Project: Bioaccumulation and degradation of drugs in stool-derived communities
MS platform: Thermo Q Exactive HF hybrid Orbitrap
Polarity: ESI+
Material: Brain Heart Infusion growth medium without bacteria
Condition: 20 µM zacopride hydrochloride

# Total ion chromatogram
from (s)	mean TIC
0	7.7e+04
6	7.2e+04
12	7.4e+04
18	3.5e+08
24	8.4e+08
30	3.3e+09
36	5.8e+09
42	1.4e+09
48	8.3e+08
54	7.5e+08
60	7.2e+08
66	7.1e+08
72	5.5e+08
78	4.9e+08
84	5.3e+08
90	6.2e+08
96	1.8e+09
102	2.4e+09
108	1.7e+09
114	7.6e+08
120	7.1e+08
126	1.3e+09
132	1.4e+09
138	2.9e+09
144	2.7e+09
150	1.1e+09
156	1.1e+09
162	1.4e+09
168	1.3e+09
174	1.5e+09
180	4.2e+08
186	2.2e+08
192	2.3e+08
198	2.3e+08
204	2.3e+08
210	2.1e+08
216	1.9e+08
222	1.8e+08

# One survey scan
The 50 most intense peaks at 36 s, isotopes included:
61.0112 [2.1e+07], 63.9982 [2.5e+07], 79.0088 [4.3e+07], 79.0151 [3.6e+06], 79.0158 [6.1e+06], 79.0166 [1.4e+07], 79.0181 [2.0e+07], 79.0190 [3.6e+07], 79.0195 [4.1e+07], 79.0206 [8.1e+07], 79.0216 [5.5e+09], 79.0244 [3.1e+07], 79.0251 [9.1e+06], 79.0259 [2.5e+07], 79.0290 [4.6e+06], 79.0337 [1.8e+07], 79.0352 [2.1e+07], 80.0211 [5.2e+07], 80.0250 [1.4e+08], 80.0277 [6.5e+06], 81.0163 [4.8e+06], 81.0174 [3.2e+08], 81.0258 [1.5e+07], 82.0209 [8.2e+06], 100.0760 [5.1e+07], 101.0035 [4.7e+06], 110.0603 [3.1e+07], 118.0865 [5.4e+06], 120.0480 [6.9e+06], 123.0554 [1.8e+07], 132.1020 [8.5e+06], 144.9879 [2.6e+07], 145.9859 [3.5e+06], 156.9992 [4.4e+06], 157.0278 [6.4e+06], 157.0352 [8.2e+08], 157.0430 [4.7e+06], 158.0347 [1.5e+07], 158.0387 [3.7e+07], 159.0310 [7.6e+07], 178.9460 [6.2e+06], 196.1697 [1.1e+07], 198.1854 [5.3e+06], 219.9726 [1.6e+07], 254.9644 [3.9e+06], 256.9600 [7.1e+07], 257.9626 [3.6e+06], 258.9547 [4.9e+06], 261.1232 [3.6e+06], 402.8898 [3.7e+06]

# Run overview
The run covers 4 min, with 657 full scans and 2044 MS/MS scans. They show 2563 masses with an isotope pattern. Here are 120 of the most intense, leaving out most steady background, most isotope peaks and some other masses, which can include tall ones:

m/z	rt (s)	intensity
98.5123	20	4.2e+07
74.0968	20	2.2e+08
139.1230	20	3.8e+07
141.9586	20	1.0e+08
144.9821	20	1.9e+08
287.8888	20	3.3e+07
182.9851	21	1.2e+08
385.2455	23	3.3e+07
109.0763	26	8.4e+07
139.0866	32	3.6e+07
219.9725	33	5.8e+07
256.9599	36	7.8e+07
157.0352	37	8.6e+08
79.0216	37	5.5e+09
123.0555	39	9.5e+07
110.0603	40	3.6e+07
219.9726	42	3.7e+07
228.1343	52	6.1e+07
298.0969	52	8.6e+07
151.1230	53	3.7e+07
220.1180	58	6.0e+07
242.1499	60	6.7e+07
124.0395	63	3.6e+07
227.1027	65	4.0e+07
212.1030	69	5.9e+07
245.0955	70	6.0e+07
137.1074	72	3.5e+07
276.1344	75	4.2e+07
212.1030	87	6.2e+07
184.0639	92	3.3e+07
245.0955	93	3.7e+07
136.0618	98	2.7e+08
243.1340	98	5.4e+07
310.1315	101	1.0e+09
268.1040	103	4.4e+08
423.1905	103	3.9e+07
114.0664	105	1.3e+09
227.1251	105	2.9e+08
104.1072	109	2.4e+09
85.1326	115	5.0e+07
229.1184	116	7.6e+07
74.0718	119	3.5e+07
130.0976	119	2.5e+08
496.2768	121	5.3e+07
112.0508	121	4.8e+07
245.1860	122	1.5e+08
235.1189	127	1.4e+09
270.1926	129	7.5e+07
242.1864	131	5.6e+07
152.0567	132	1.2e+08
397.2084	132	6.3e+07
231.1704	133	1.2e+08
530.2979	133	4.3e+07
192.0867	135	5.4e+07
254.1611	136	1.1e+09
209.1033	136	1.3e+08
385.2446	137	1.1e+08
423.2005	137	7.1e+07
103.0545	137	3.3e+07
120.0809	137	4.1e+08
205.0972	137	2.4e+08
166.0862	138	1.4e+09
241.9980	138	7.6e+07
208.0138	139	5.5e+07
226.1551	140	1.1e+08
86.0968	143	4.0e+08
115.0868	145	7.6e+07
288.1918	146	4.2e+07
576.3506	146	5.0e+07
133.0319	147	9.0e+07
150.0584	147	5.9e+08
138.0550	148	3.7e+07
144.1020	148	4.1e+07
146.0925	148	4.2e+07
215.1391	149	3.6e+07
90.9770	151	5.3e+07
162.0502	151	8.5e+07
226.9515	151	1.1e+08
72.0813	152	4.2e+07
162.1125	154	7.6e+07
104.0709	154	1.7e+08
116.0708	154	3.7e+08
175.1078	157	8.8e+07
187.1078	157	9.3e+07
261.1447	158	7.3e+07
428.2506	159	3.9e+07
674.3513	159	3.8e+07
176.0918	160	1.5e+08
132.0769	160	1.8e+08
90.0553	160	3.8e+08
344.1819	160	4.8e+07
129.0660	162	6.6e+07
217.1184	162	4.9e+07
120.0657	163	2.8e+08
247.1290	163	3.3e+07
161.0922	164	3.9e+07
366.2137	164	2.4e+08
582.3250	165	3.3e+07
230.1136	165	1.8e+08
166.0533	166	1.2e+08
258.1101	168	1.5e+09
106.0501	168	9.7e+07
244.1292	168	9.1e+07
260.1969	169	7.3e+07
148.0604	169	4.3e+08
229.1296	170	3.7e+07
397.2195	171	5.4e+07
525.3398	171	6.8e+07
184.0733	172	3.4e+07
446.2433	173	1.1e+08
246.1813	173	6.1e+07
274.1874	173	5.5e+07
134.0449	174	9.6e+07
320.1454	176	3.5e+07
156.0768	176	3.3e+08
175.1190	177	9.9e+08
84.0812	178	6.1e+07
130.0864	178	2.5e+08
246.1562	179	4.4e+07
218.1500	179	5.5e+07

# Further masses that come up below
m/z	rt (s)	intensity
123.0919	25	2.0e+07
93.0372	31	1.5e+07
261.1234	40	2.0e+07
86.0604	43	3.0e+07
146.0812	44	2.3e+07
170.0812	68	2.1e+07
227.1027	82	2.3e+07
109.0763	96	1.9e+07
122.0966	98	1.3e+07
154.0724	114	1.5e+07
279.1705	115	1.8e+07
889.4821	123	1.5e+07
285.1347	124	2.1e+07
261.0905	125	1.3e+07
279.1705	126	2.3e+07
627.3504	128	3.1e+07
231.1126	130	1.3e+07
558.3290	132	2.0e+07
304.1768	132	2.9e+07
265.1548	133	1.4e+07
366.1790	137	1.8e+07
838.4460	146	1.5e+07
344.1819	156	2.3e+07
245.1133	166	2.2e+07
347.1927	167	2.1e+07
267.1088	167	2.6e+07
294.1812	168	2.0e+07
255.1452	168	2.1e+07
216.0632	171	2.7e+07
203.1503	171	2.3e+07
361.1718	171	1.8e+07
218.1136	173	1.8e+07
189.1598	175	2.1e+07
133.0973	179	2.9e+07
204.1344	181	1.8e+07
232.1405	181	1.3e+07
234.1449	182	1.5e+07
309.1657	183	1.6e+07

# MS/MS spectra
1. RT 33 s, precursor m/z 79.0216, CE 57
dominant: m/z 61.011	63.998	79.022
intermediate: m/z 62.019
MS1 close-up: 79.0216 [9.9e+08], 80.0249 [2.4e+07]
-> C2H6OS, seen as [M+H]+; assigned to Dimethyl sulfoxide, C[S+](C)[O-].
Possible structures for C2H6OS [M+H]+ (probability): 90% Dimethyl sulfoxide, C[S+](C)[O-]; 10% other

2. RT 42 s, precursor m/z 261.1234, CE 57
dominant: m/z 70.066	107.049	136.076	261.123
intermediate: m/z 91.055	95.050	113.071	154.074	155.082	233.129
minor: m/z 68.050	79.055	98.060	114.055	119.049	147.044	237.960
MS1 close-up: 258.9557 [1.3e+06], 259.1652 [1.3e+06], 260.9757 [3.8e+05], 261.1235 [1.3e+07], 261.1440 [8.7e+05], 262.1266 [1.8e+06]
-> [M+H]+, C14H16N2O3, C1(O)=NC(Cc2ccc(O)cc2)C(=O)N2CCCC12, cyclo(tyrosyl-prolyl) [level 2]

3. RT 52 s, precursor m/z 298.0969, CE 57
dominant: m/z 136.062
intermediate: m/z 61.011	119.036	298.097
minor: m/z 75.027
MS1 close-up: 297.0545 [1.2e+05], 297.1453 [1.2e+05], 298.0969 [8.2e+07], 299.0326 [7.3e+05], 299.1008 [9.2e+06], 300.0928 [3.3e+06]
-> [M+H]+ of 5'-methylthioadenosine (C11H15N5O3S); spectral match. CSCC1OC(n2cnc3c(N)ncnc32)C(O)C1O

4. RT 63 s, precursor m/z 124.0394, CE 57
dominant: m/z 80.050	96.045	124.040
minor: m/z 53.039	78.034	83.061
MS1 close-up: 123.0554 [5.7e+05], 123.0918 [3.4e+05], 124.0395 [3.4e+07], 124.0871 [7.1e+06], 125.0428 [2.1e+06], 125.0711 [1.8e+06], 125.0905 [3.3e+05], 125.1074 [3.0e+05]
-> Level 2: nicotinic acid | C6H5NO2 | [M+H]+ | O=C(O)c1cccnc1 Could also be Isonicotinic acid (O=C(O)c1ccncc1).

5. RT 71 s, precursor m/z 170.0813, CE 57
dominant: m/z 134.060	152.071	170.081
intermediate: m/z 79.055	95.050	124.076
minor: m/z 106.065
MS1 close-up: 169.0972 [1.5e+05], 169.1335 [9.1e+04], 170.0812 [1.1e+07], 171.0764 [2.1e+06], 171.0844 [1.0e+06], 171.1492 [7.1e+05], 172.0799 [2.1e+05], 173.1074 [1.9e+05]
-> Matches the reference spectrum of pyridoxine. Formula C8H11NO3, ion [M+H]+, structure Cc1ncc(CO)c(CO)c1O.

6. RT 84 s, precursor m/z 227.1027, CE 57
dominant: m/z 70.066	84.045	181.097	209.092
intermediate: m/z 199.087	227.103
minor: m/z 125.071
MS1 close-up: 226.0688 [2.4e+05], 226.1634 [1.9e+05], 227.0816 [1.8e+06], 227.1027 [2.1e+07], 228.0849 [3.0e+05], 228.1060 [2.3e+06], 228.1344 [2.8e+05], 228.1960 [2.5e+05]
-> Tentatively Cyclo(Pro-Glu), O=C(O)CCC1NC(=O)C2CCCN2C1=O or a related isomer (C10H14N2O4, [M+H]+).

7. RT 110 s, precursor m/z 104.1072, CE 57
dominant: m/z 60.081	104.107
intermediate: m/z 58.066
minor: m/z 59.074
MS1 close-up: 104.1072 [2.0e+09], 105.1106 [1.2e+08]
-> C5H14NO, seen as [M]+; assigned to Choline, C[N+](C)(C)CCO.
Possible structures for C5H14NO [M]+ (probability): 93% Choline, C[N+](C)(C)CCO; 7% other

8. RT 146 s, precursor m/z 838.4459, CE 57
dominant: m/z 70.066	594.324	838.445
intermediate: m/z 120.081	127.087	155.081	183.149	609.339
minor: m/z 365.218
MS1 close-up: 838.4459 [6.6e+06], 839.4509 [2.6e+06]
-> Tentatively CCC(C)C(NC(=O)C1CCCN1C(=O)CNC(=O)C1CCCN1C(=O)C(Cc1ccccc1)NC(=O)C1CCCN1)C(=O)N1CCCC1C(=O)NC(CC(N)=O)C(=O)O or a related isomer (C41H59N9O10, [M+H]+).
Possible structures for C41H59N9O10 [M+H]+ (probability): 42% CCC(C)C(NC(=O)C1CCCN1C(=O)CNC(=O)C1CCCN1C(=O)C(Cc1ccccc1)NC(=O)C1CCCN1)C(=O)N1CCCC1C(=O)NC(CC(N)=O)C(=O)O; 3% CC(C)CC(NC(=O)C1CCCN1C(=O)CNC(=O)C1CCCN1C(=O)C(Cc1ccccc1)NC(=O)C1CCCN1)C(=O)N1CCCC1C(=O)NC(CC(N)=O)C(=O)O (in silico); 55% other

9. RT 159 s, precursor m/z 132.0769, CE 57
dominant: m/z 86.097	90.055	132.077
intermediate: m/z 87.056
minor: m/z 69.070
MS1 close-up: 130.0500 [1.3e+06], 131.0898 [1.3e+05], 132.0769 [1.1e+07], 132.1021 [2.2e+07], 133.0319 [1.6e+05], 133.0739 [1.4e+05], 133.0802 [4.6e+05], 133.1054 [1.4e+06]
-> [M+H]+ of C4H9N3O2, probably Creatine, CN(CC(=O)O)C(=N)N. Likely class: Carboxylic acids and derivatives. The spectrum may be mixed.
Possible structures for C4H9N3O2 [M+H]+ (probability): 88% Creatine, CN(CC(=O)O)C(=N)N; 12% other

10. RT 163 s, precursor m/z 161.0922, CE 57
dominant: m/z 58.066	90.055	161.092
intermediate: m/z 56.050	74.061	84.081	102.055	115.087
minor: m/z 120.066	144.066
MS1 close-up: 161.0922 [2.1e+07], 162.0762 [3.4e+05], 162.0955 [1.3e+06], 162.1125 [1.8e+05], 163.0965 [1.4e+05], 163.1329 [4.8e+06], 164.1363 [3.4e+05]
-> [M+H]+ of C6H12N2O3; probably alanyl-L-alanine, CC(N)C(=O)NC(C)C(=O)O or a near isomer.

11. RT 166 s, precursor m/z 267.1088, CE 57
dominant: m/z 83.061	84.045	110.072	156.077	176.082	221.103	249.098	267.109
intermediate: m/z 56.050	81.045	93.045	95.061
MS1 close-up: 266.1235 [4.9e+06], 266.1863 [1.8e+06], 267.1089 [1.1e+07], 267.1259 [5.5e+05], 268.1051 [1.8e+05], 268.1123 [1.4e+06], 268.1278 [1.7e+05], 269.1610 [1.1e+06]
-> Tentatively O=C1CCC(C(=O)NC(Cc2cnc[nH]2)C(=O)O)N1 or a related isomer (C11H14N4O4, [M+H]+).

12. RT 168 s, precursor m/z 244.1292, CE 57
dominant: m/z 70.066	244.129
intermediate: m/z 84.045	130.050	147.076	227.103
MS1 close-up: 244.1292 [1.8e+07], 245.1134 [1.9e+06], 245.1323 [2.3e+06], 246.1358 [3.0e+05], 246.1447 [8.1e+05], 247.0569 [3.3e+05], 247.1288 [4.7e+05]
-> [M+H]+ of C10H17N3O4; probably Pro-Gln, NC(=O)CCC(NC(=O)C1CCCN1)C(=O)O or a near isomer.

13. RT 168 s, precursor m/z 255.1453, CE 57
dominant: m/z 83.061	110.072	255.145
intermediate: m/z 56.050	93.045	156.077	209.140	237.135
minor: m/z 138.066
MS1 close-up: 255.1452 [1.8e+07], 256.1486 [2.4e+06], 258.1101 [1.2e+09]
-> Formula C11H18N4O3, ion [M+H]+. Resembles histidyl-dl-valine (NC(Cc1cnc[nH]1)C(=O)NC(C(=O)O)C(C)C) but not peak for peak; possibly an isomer.

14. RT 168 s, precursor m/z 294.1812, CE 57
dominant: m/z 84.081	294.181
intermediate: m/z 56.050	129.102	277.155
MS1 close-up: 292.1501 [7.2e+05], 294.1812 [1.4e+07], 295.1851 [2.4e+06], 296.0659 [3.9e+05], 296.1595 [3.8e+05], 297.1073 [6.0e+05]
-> Tentatively Lysylphenylalanine, NCCCCC(N)C(=O)NC(Cc1ccccc1)C(=O)O or a related isomer (C15H23N3O3, [M+H]+).

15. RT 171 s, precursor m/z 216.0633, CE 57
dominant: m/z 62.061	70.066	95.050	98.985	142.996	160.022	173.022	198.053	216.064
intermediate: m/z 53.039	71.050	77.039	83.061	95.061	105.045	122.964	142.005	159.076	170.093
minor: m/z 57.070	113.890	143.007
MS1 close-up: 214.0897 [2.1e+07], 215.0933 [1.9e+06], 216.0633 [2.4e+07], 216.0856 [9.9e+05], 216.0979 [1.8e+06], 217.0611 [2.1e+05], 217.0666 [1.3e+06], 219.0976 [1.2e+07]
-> [M+H]+ of C5H14NO6P, probably glycerol-3-phosphoethanolamine, NCCOP(=O)(O)OCC(O)CO.
Possible structures for C5H14NO6P [M+H]+ (probability): 87% glycerol-3-phosphoethanolamine, NCCOP(=O)(O)OCC(O)CO; 13% other

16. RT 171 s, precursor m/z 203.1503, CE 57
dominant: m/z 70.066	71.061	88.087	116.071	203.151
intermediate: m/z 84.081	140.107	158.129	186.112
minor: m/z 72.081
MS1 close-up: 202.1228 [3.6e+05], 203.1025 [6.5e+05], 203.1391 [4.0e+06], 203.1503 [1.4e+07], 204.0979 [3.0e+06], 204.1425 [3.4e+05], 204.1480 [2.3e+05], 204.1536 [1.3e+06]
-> [M+H]+ of C8H18N4O2; best candidate, uncertain: Symmetric dimethylarginine, CN=C(NC)NCCCC(N)C(=O)O.
Possible structures for C8H18N4O2 [M+H]+ (probability): 63% Symmetric dimethylarginine, CN=C(NC)NCCCC(N)C(=O)O; 3% N,N-dimethylarginine, [H]N=C(NCCCC(N)C(=O)O)N(C)C; 34% other

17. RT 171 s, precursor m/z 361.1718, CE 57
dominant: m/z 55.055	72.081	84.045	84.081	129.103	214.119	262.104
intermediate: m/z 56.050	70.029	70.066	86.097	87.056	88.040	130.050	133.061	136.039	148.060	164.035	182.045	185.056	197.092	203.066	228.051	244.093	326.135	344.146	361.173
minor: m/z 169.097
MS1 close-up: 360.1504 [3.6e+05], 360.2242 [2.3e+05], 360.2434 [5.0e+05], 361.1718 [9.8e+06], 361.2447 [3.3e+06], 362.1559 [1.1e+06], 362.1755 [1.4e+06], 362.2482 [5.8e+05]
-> Tentatively Val-Asn-Glu, CC(C)C(N)C(=O)NC(CC(N)=O)C(=O)NC(CCC(=O)O)C(=O)O or a related isomer (C14H24N4O7, [M+H]+).

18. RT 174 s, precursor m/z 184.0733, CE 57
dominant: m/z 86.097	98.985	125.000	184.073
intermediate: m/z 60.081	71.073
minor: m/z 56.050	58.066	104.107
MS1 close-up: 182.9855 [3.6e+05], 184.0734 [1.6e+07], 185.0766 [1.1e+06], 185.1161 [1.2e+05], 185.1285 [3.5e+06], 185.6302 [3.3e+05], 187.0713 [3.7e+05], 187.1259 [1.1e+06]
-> [M]+ of Phosphocholine (C5H15NO4P); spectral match. C[N+](C)(C)CCOP(=O)(O)O

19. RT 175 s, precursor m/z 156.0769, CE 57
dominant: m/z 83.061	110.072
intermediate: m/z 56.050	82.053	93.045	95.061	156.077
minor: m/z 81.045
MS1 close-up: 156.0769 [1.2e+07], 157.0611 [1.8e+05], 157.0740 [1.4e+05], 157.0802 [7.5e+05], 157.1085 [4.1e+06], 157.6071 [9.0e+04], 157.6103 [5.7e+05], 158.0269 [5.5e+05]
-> Neutral formula C6H9N3O2 ([M+H]+); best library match histidine, SMILES [nH]1cncc1CC(N)C(=O)O.

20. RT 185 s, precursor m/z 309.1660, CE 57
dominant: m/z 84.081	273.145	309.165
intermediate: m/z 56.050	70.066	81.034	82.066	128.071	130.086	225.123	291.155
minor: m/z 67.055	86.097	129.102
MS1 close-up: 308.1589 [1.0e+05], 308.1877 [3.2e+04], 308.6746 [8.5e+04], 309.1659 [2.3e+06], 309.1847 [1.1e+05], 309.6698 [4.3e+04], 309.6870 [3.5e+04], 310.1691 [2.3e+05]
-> Formula C12H24N2O7, ion [M+H]+. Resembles fructosyl-lysine (NC(CCCCNCC(=O)C(O)C(O)C(O)CO)C(=O)O) but not peak for peak; possibly an isomer.

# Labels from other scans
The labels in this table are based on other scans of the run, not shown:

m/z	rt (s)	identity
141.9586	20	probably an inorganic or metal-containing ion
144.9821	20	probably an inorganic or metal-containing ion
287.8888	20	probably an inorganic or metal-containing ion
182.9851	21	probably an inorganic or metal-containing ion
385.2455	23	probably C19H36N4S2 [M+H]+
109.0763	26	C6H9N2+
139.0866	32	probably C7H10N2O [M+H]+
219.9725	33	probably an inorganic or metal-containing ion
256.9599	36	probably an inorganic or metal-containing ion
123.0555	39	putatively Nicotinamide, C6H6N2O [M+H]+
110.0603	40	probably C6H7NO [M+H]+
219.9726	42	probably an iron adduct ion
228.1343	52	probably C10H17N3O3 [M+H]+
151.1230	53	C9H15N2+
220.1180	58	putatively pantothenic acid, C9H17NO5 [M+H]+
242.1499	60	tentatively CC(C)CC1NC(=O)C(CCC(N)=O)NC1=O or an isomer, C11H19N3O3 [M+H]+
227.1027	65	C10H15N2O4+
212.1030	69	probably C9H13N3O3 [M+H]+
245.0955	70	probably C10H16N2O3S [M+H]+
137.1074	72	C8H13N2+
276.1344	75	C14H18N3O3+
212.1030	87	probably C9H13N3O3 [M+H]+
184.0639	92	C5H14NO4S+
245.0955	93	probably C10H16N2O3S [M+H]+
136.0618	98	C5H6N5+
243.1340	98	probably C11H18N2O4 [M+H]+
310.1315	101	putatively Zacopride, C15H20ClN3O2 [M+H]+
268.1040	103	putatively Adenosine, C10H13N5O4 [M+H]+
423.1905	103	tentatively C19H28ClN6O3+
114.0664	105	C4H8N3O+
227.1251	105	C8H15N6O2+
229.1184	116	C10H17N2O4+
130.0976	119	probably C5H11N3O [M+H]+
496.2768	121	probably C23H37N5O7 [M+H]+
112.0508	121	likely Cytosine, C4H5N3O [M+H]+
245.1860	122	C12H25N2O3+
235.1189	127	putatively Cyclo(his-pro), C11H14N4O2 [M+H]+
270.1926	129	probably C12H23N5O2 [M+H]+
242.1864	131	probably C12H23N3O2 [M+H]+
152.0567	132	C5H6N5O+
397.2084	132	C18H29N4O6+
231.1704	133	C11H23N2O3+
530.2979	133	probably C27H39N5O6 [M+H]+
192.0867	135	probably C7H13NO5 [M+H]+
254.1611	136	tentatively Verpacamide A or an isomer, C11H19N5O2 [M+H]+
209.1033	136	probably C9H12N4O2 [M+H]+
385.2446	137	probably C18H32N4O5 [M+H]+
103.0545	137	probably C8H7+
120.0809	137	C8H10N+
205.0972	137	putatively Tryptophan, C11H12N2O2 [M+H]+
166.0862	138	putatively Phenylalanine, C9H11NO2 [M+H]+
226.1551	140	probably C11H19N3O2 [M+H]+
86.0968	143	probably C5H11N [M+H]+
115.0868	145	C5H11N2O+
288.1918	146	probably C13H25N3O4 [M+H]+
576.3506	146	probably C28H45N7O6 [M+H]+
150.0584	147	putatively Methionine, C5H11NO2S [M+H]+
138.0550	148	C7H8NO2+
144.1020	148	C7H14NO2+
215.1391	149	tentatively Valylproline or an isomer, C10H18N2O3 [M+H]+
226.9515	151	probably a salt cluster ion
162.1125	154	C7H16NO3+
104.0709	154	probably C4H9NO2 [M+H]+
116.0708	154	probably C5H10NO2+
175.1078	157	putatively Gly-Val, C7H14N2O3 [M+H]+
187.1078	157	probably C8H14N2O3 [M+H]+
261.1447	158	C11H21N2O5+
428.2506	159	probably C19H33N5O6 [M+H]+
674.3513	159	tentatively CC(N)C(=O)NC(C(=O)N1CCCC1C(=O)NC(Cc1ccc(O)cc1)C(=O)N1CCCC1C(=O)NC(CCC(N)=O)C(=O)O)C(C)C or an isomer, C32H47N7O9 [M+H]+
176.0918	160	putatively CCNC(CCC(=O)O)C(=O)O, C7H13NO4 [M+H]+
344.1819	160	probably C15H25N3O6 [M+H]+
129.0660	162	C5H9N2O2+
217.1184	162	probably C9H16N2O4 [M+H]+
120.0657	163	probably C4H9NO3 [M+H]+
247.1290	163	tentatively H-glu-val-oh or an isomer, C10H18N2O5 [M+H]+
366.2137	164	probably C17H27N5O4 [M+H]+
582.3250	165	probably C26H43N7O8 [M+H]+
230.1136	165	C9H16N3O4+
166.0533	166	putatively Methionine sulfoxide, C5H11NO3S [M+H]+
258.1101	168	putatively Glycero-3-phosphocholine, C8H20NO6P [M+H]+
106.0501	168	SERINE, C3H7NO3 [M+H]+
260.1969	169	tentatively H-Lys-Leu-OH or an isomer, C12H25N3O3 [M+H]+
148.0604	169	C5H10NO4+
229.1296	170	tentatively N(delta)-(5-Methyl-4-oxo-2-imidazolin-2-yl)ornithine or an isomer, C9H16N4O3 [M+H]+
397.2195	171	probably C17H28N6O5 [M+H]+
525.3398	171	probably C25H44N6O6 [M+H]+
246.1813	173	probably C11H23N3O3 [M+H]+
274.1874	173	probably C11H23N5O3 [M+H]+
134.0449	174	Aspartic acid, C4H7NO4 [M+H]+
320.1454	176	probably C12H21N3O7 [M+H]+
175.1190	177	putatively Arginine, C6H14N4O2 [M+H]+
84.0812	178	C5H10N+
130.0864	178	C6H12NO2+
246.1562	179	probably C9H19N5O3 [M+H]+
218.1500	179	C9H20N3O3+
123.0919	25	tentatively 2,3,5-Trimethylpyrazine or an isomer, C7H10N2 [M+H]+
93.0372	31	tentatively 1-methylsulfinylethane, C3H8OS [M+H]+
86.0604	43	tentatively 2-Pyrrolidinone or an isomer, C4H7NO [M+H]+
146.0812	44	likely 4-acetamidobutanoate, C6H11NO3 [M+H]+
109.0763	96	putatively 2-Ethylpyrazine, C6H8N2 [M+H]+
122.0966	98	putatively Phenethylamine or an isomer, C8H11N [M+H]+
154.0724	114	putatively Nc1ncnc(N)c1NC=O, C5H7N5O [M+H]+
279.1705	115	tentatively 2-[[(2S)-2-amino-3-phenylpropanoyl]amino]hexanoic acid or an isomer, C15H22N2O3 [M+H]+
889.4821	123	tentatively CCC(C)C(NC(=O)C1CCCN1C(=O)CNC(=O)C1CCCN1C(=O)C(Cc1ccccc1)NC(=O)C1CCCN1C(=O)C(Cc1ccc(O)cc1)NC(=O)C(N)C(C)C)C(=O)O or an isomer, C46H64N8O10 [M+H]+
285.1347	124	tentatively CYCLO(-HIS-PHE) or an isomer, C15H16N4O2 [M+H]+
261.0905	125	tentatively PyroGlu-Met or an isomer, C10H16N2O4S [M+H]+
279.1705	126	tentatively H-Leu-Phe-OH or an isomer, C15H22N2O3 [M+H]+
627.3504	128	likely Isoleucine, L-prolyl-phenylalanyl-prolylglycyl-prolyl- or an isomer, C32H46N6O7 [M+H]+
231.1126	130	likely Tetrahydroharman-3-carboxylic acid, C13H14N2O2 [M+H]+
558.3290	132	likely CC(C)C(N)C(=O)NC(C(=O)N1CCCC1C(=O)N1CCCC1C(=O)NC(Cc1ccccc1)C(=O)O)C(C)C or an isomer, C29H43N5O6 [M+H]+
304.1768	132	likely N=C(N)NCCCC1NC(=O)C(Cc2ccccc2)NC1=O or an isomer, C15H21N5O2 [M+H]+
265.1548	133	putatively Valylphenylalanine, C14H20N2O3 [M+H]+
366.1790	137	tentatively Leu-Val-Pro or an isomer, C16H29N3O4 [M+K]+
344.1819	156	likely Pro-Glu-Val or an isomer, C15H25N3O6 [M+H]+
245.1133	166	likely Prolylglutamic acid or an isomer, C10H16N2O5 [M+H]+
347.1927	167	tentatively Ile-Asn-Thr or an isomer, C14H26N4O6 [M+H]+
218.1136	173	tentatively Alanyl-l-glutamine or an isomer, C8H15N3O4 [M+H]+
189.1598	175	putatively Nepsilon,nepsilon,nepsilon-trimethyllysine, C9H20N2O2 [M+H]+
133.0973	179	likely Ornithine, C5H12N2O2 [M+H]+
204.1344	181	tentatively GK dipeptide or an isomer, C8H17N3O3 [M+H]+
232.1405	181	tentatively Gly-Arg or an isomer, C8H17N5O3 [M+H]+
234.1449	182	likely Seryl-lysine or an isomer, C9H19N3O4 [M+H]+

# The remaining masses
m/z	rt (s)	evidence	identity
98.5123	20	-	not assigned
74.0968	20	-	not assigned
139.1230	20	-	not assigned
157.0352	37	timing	probably [2M+H]+ of the molecule that gives 79.0216 (Dimethyl sulfoxide), usually a lab contaminant
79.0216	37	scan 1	Dimethyl sulfoxide, C2H6OS [M+H]+, usually a lab contaminant
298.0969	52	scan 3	putatively 5'-methylthioadenosine, C11H15N5O3S [M+H]+
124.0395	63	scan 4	putatively nicotinic acid or an isomer, C6H5NO2 [M+H]+
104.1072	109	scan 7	Choline, C5H14NO [M]+
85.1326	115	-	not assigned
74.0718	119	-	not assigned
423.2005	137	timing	probably [M+K]+ of the molecule that gives 385.2446 (C18H32N4O5)
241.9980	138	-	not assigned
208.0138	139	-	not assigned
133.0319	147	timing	probably [M+H-NH3]+ of the molecule that gives 150.0584 (putatively Methionine)
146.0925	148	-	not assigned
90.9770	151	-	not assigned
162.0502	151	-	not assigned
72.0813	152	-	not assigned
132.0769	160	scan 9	likely Creatine, C4H9N3O2 [M+H]+ (the spectrum may be mixed)
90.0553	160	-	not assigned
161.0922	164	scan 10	likely alanyl-L-alanine or an isomer, C6H12N2O3 [M+H]+
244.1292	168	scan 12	likely Pro-Gln or an isomer, C10H17N3O4 [M+H]+
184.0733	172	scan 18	putatively Phosphocholine, C5H15NO4P [M]+
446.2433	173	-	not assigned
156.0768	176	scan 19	putatively histidine, C6H9N3O2 [M+H]+
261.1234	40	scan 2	putatively cyclo(tyrosyl-prolyl), C14H16N2O3 [M+H]+
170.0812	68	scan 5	putatively pyridoxine, C8H11NO3 [M+H]+
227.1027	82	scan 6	tentatively Cyclo(Pro-Glu) or an isomer, C10H14N2O4 [M+H]+
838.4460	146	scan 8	tentatively CCC(C)C(NC(=O)C1CCCN1C(=O)CNC(=O)C1CCCN1C(=O)C(Cc1ccccc1)NC(=O)C1CCCN1)C(=O)N1CCCC1C(=O)NC(CC(N)=O)C(=O)O or an isomer, C41H59N9O10 [M+H]+
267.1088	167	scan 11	tentatively O=C1CCC(C(=O)NC(Cc2cnc[nH]2)C(=O)O)N1 or an isomer, C11H14N4O4 [M+H]+
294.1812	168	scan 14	tentatively Lysylphenylalanine or an isomer, C15H23N3O3 [M+H]+
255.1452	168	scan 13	tentatively histidyl-dl-valine or an isomer, C11H18N4O3 [M+H]+
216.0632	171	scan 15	likely glycerol-3-phosphoethanolamine, C5H14NO6P [M+H]+
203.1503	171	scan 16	tentatively Symmetric dimethylarginine, C8H18N4O2 [M+H]+
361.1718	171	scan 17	tentatively Val-Asn-Glu or an isomer, C14H24N4O7 [M+H]+
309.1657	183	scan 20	tentatively fructosyl-lysine or an isomer, C12H24N2O7 [M+H]+

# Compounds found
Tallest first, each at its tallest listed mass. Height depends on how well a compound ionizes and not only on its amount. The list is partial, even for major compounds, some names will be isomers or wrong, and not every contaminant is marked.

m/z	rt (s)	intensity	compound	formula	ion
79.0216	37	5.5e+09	Dimethyl sulfoxide, usually a lab contaminant	C2H6OS	[M+H]+
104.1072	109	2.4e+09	Choline	C5H14NO	[M]+
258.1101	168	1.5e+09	putatively Glycero-3-phosphocholine	C8H20NO6P	[M+H]+
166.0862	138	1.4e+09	putatively Phenylalanine	C9H11NO2	[M+H]+
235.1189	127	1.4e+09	putatively Cyclo(his-pro)	C11H14N4O2	[M+H]+
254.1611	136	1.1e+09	tentatively Verpacamide A or an isomer	C11H19N5O2	[M+H]+
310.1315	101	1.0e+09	putatively Zacopride	C15H20ClN3O2	[M+H]+
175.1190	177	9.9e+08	putatively Arginine	C6H14N4O2	[M+H]+
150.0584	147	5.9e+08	putatively Methionine	C5H11NO2S	[M+H]+
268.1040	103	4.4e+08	putatively Adenosine	C10H13N5O4	[M+H]+
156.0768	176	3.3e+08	putatively histidine	C6H9N3O2	[M+H]+
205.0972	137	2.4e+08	putatively Tryptophan	C11H12N2O2	[M+H]+
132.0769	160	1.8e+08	likely Creatine (the spectrum may be mixed)	C4H9N3O2	[M+H]+
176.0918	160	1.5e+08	putatively CCNC(CCC(=O)O)C(=O)O	C7H13NO4	[M+H]+
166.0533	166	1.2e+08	putatively Methionine sulfoxide	C5H11NO3S	[M+H]+
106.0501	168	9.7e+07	SERINE	C3H7NO3	[M+H]+
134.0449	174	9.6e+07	Aspartic acid	C4H7NO4	[M+H]+
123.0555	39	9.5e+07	putatively Nicotinamide	C6H6N2O	[M+H]+
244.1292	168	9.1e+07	likely Pro-Gln or an isomer	C10H17N3O4	[M+H]+
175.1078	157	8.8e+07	putatively Gly-Val	C7H14N2O3	[M+H]+
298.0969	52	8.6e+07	putatively 5'-methylthioadenosine	C11H15N5O3S	[M+H]+
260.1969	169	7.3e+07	tentatively H-Lys-Leu-OH or an isomer	C12H25N3O3	[M+H]+
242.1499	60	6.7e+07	tentatively CC(C)CC1NC(=O)C(CCC(N)=O)NC1=O or an isomer	C11H19N3O3	[M+H]+
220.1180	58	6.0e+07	putatively pantothenic acid	C9H17NO5	[M+H]+
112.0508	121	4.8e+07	likely Cytosine	C4H5N3O	[M+H]+
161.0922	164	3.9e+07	likely alanyl-L-alanine or an isomer	C6H12N2O3	[M+H]+
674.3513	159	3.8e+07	tentatively CC(N)C(=O)NC(C(=O)N1CCCC1C(=O)NC(Cc1ccc(O)cc1)C(=O)N1CCCC1C(=O)NC(CCC(N)=O)C(=O)O)C(C)C or an isomer	C32H47N7O9	[M+H]+
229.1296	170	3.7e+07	tentatively N(delta)-(5-Methyl-4-oxo-2-imidazolin-2-yl)ornithine or an isomer	C9H16N4O3	[M+H]+
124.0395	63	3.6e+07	putatively nicotinic acid or an isomer	C6H5NO2	[M+H]+
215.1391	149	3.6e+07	tentatively Valylproline or an isomer	C10H18N2O3	[M+H]+
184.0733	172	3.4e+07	putatively Phosphocholine	C5H15NO4P	[M]+
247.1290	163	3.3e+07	tentatively H-glu-val-oh or an isomer	C10H18N2O5	[M+H]+
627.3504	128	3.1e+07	likely Isoleucine, L-prolyl-phenylalanyl-prolylglycyl-prolyl- or an isomer	C32H46N6O7	[M+H]+
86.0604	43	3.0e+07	tentatively 2-Pyrrolidinone or an isomer	C4H7NO	[M+H]+
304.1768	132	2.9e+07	likely N=C(N)NCCCC1NC(=O)C(Cc2ccccc2)NC1=O or an isomer	C15H21N5O2	[M+H]+
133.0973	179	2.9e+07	likely Ornithine	C5H12N2O2	[M+H]+
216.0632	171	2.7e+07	likely glycerol-3-phosphoethanolamine	C5H14NO6P	[M+H]+
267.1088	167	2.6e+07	tentatively O=C1CCC(C(=O)NC(Cc2cnc[nH]2)C(=O)O)N1 or an isomer	C11H14N4O4	[M+H]+
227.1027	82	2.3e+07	tentatively Cyclo(Pro-Glu) or an isomer	C10H14N2O4	[M+H]+
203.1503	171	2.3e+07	tentatively Symmetric dimethylarginine	C8H18N4O2	[M+H]+
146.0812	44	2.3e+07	likely 4-acetamidobutanoate	C6H11NO3	[M+H]+
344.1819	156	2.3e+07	likely Pro-Glu-Val or an isomer	C15H25N3O6	[M+H]+
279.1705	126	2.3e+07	tentatively H-Leu-Phe-OH or an isomer	C15H22N2O3	[M+H]+
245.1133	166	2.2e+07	likely Prolylglutamic acid or an isomer	C10H16N2O5	[M+H]+
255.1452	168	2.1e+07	tentatively histidyl-dl-valine or an isomer	C11H18N4O3	[M+H]+
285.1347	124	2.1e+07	tentatively CYCLO(-HIS-PHE) or an isomer	C15H16N4O2	[M+H]+
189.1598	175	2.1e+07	putatively Nepsilon,nepsilon,nepsilon-trimethyllysine	C9H20N2O2	[M+H]+
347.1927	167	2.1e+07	tentatively Ile-Asn-Thr or an isomer	C14H26N4O6	[M+H]+
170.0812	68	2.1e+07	putatively pyridoxine	C8H11NO3	[M+H]+
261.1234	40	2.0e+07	putatively cyclo(tyrosyl-prolyl)	C14H16N2O3	[M+H]+
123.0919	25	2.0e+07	tentatively 2,3,5-Trimethylpyrazine or an isomer	C7H10N2	[M+H]+
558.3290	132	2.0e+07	likely CC(C)C(N)C(=O)NC(C(=O)N1CCCC1C(=O)N1CCCC1C(=O)NC(Cc1ccccc1)C(=O)O)C(C)C or an isomer	C29H43N5O6	[M+H]+
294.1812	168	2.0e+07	tentatively Lysylphenylalanine or an isomer	C15H23N3O3	[M+H]+
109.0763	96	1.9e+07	putatively 2-Ethylpyrazine	C6H8N2	[M+H]+
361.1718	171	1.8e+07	tentatively Val-Asn-Glu or an isomer	C14H24N4O7	[M+H]+
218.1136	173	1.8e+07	tentatively Alanyl-l-glutamine or an isomer	C8H15N3O4	[M+H]+
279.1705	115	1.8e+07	tentatively 2-[[(2S)-2-amino-3-phenylpropanoyl]amino]hexanoic acid or an isomer	C15H22N2O3	[M+H]+
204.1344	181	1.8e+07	tentatively GK dipeptide or an isomer	C8H17N3O3	[M+H]+
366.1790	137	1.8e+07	tentatively Leu-Val-Pro or an isomer	C16H29N3O4	[M+K]+
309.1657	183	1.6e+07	tentatively fructosyl-lysine or an isomer	C12H24N2O7	[M+H]+
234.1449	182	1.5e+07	likely Seryl-lysine or an isomer	C9H19N3O4	[M+H]+
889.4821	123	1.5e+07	tentatively CCC(C)C(NC(=O)C1CCCN1C(=O)CNC(=O)C1CCCN1C(=O)C(Cc1ccccc1)NC(=O)C1CCCN1C(=O)C(Cc1ccc(O)cc1)NC(=O)C(N)C(C)C)C(=O)O or an isomer	C46H64N8O10	[M+H]+
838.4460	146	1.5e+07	tentatively CCC(C)C(NC(=O)C1CCCN1C(=O)CNC(=O)C1CCCN1C(=O)C(Cc1ccccc1)NC(=O)C1CCCN1)C(=O)N1CCCC1C(=O)NC(CC(N)=O)C(=O)O or an isomer	C41H59N9O10	[M+H]+
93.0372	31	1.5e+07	tentatively 1-methylsulfinylethane	C3H8OS	[M+H]+
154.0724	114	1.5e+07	putatively Nc1ncnc(N)c1NC=O	C5H7N5O	[M+H]+
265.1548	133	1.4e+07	putatively Valylphenylalanine	C14H20N2O3	[M+H]+
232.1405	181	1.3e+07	tentatively Gly-Arg or an isomer	C8H17N5O3	[M+H]+
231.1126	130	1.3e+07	likely Tetrahydroharman-3-carboxylic acid	C13H14N2O2	[M+H]+
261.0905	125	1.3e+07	tentatively PyroGlu-Met or an isomer	C10H16N2O4S	[M+H]+
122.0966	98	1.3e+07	putatively Phenethylamine or an isomer	C8H11N	[M+H]+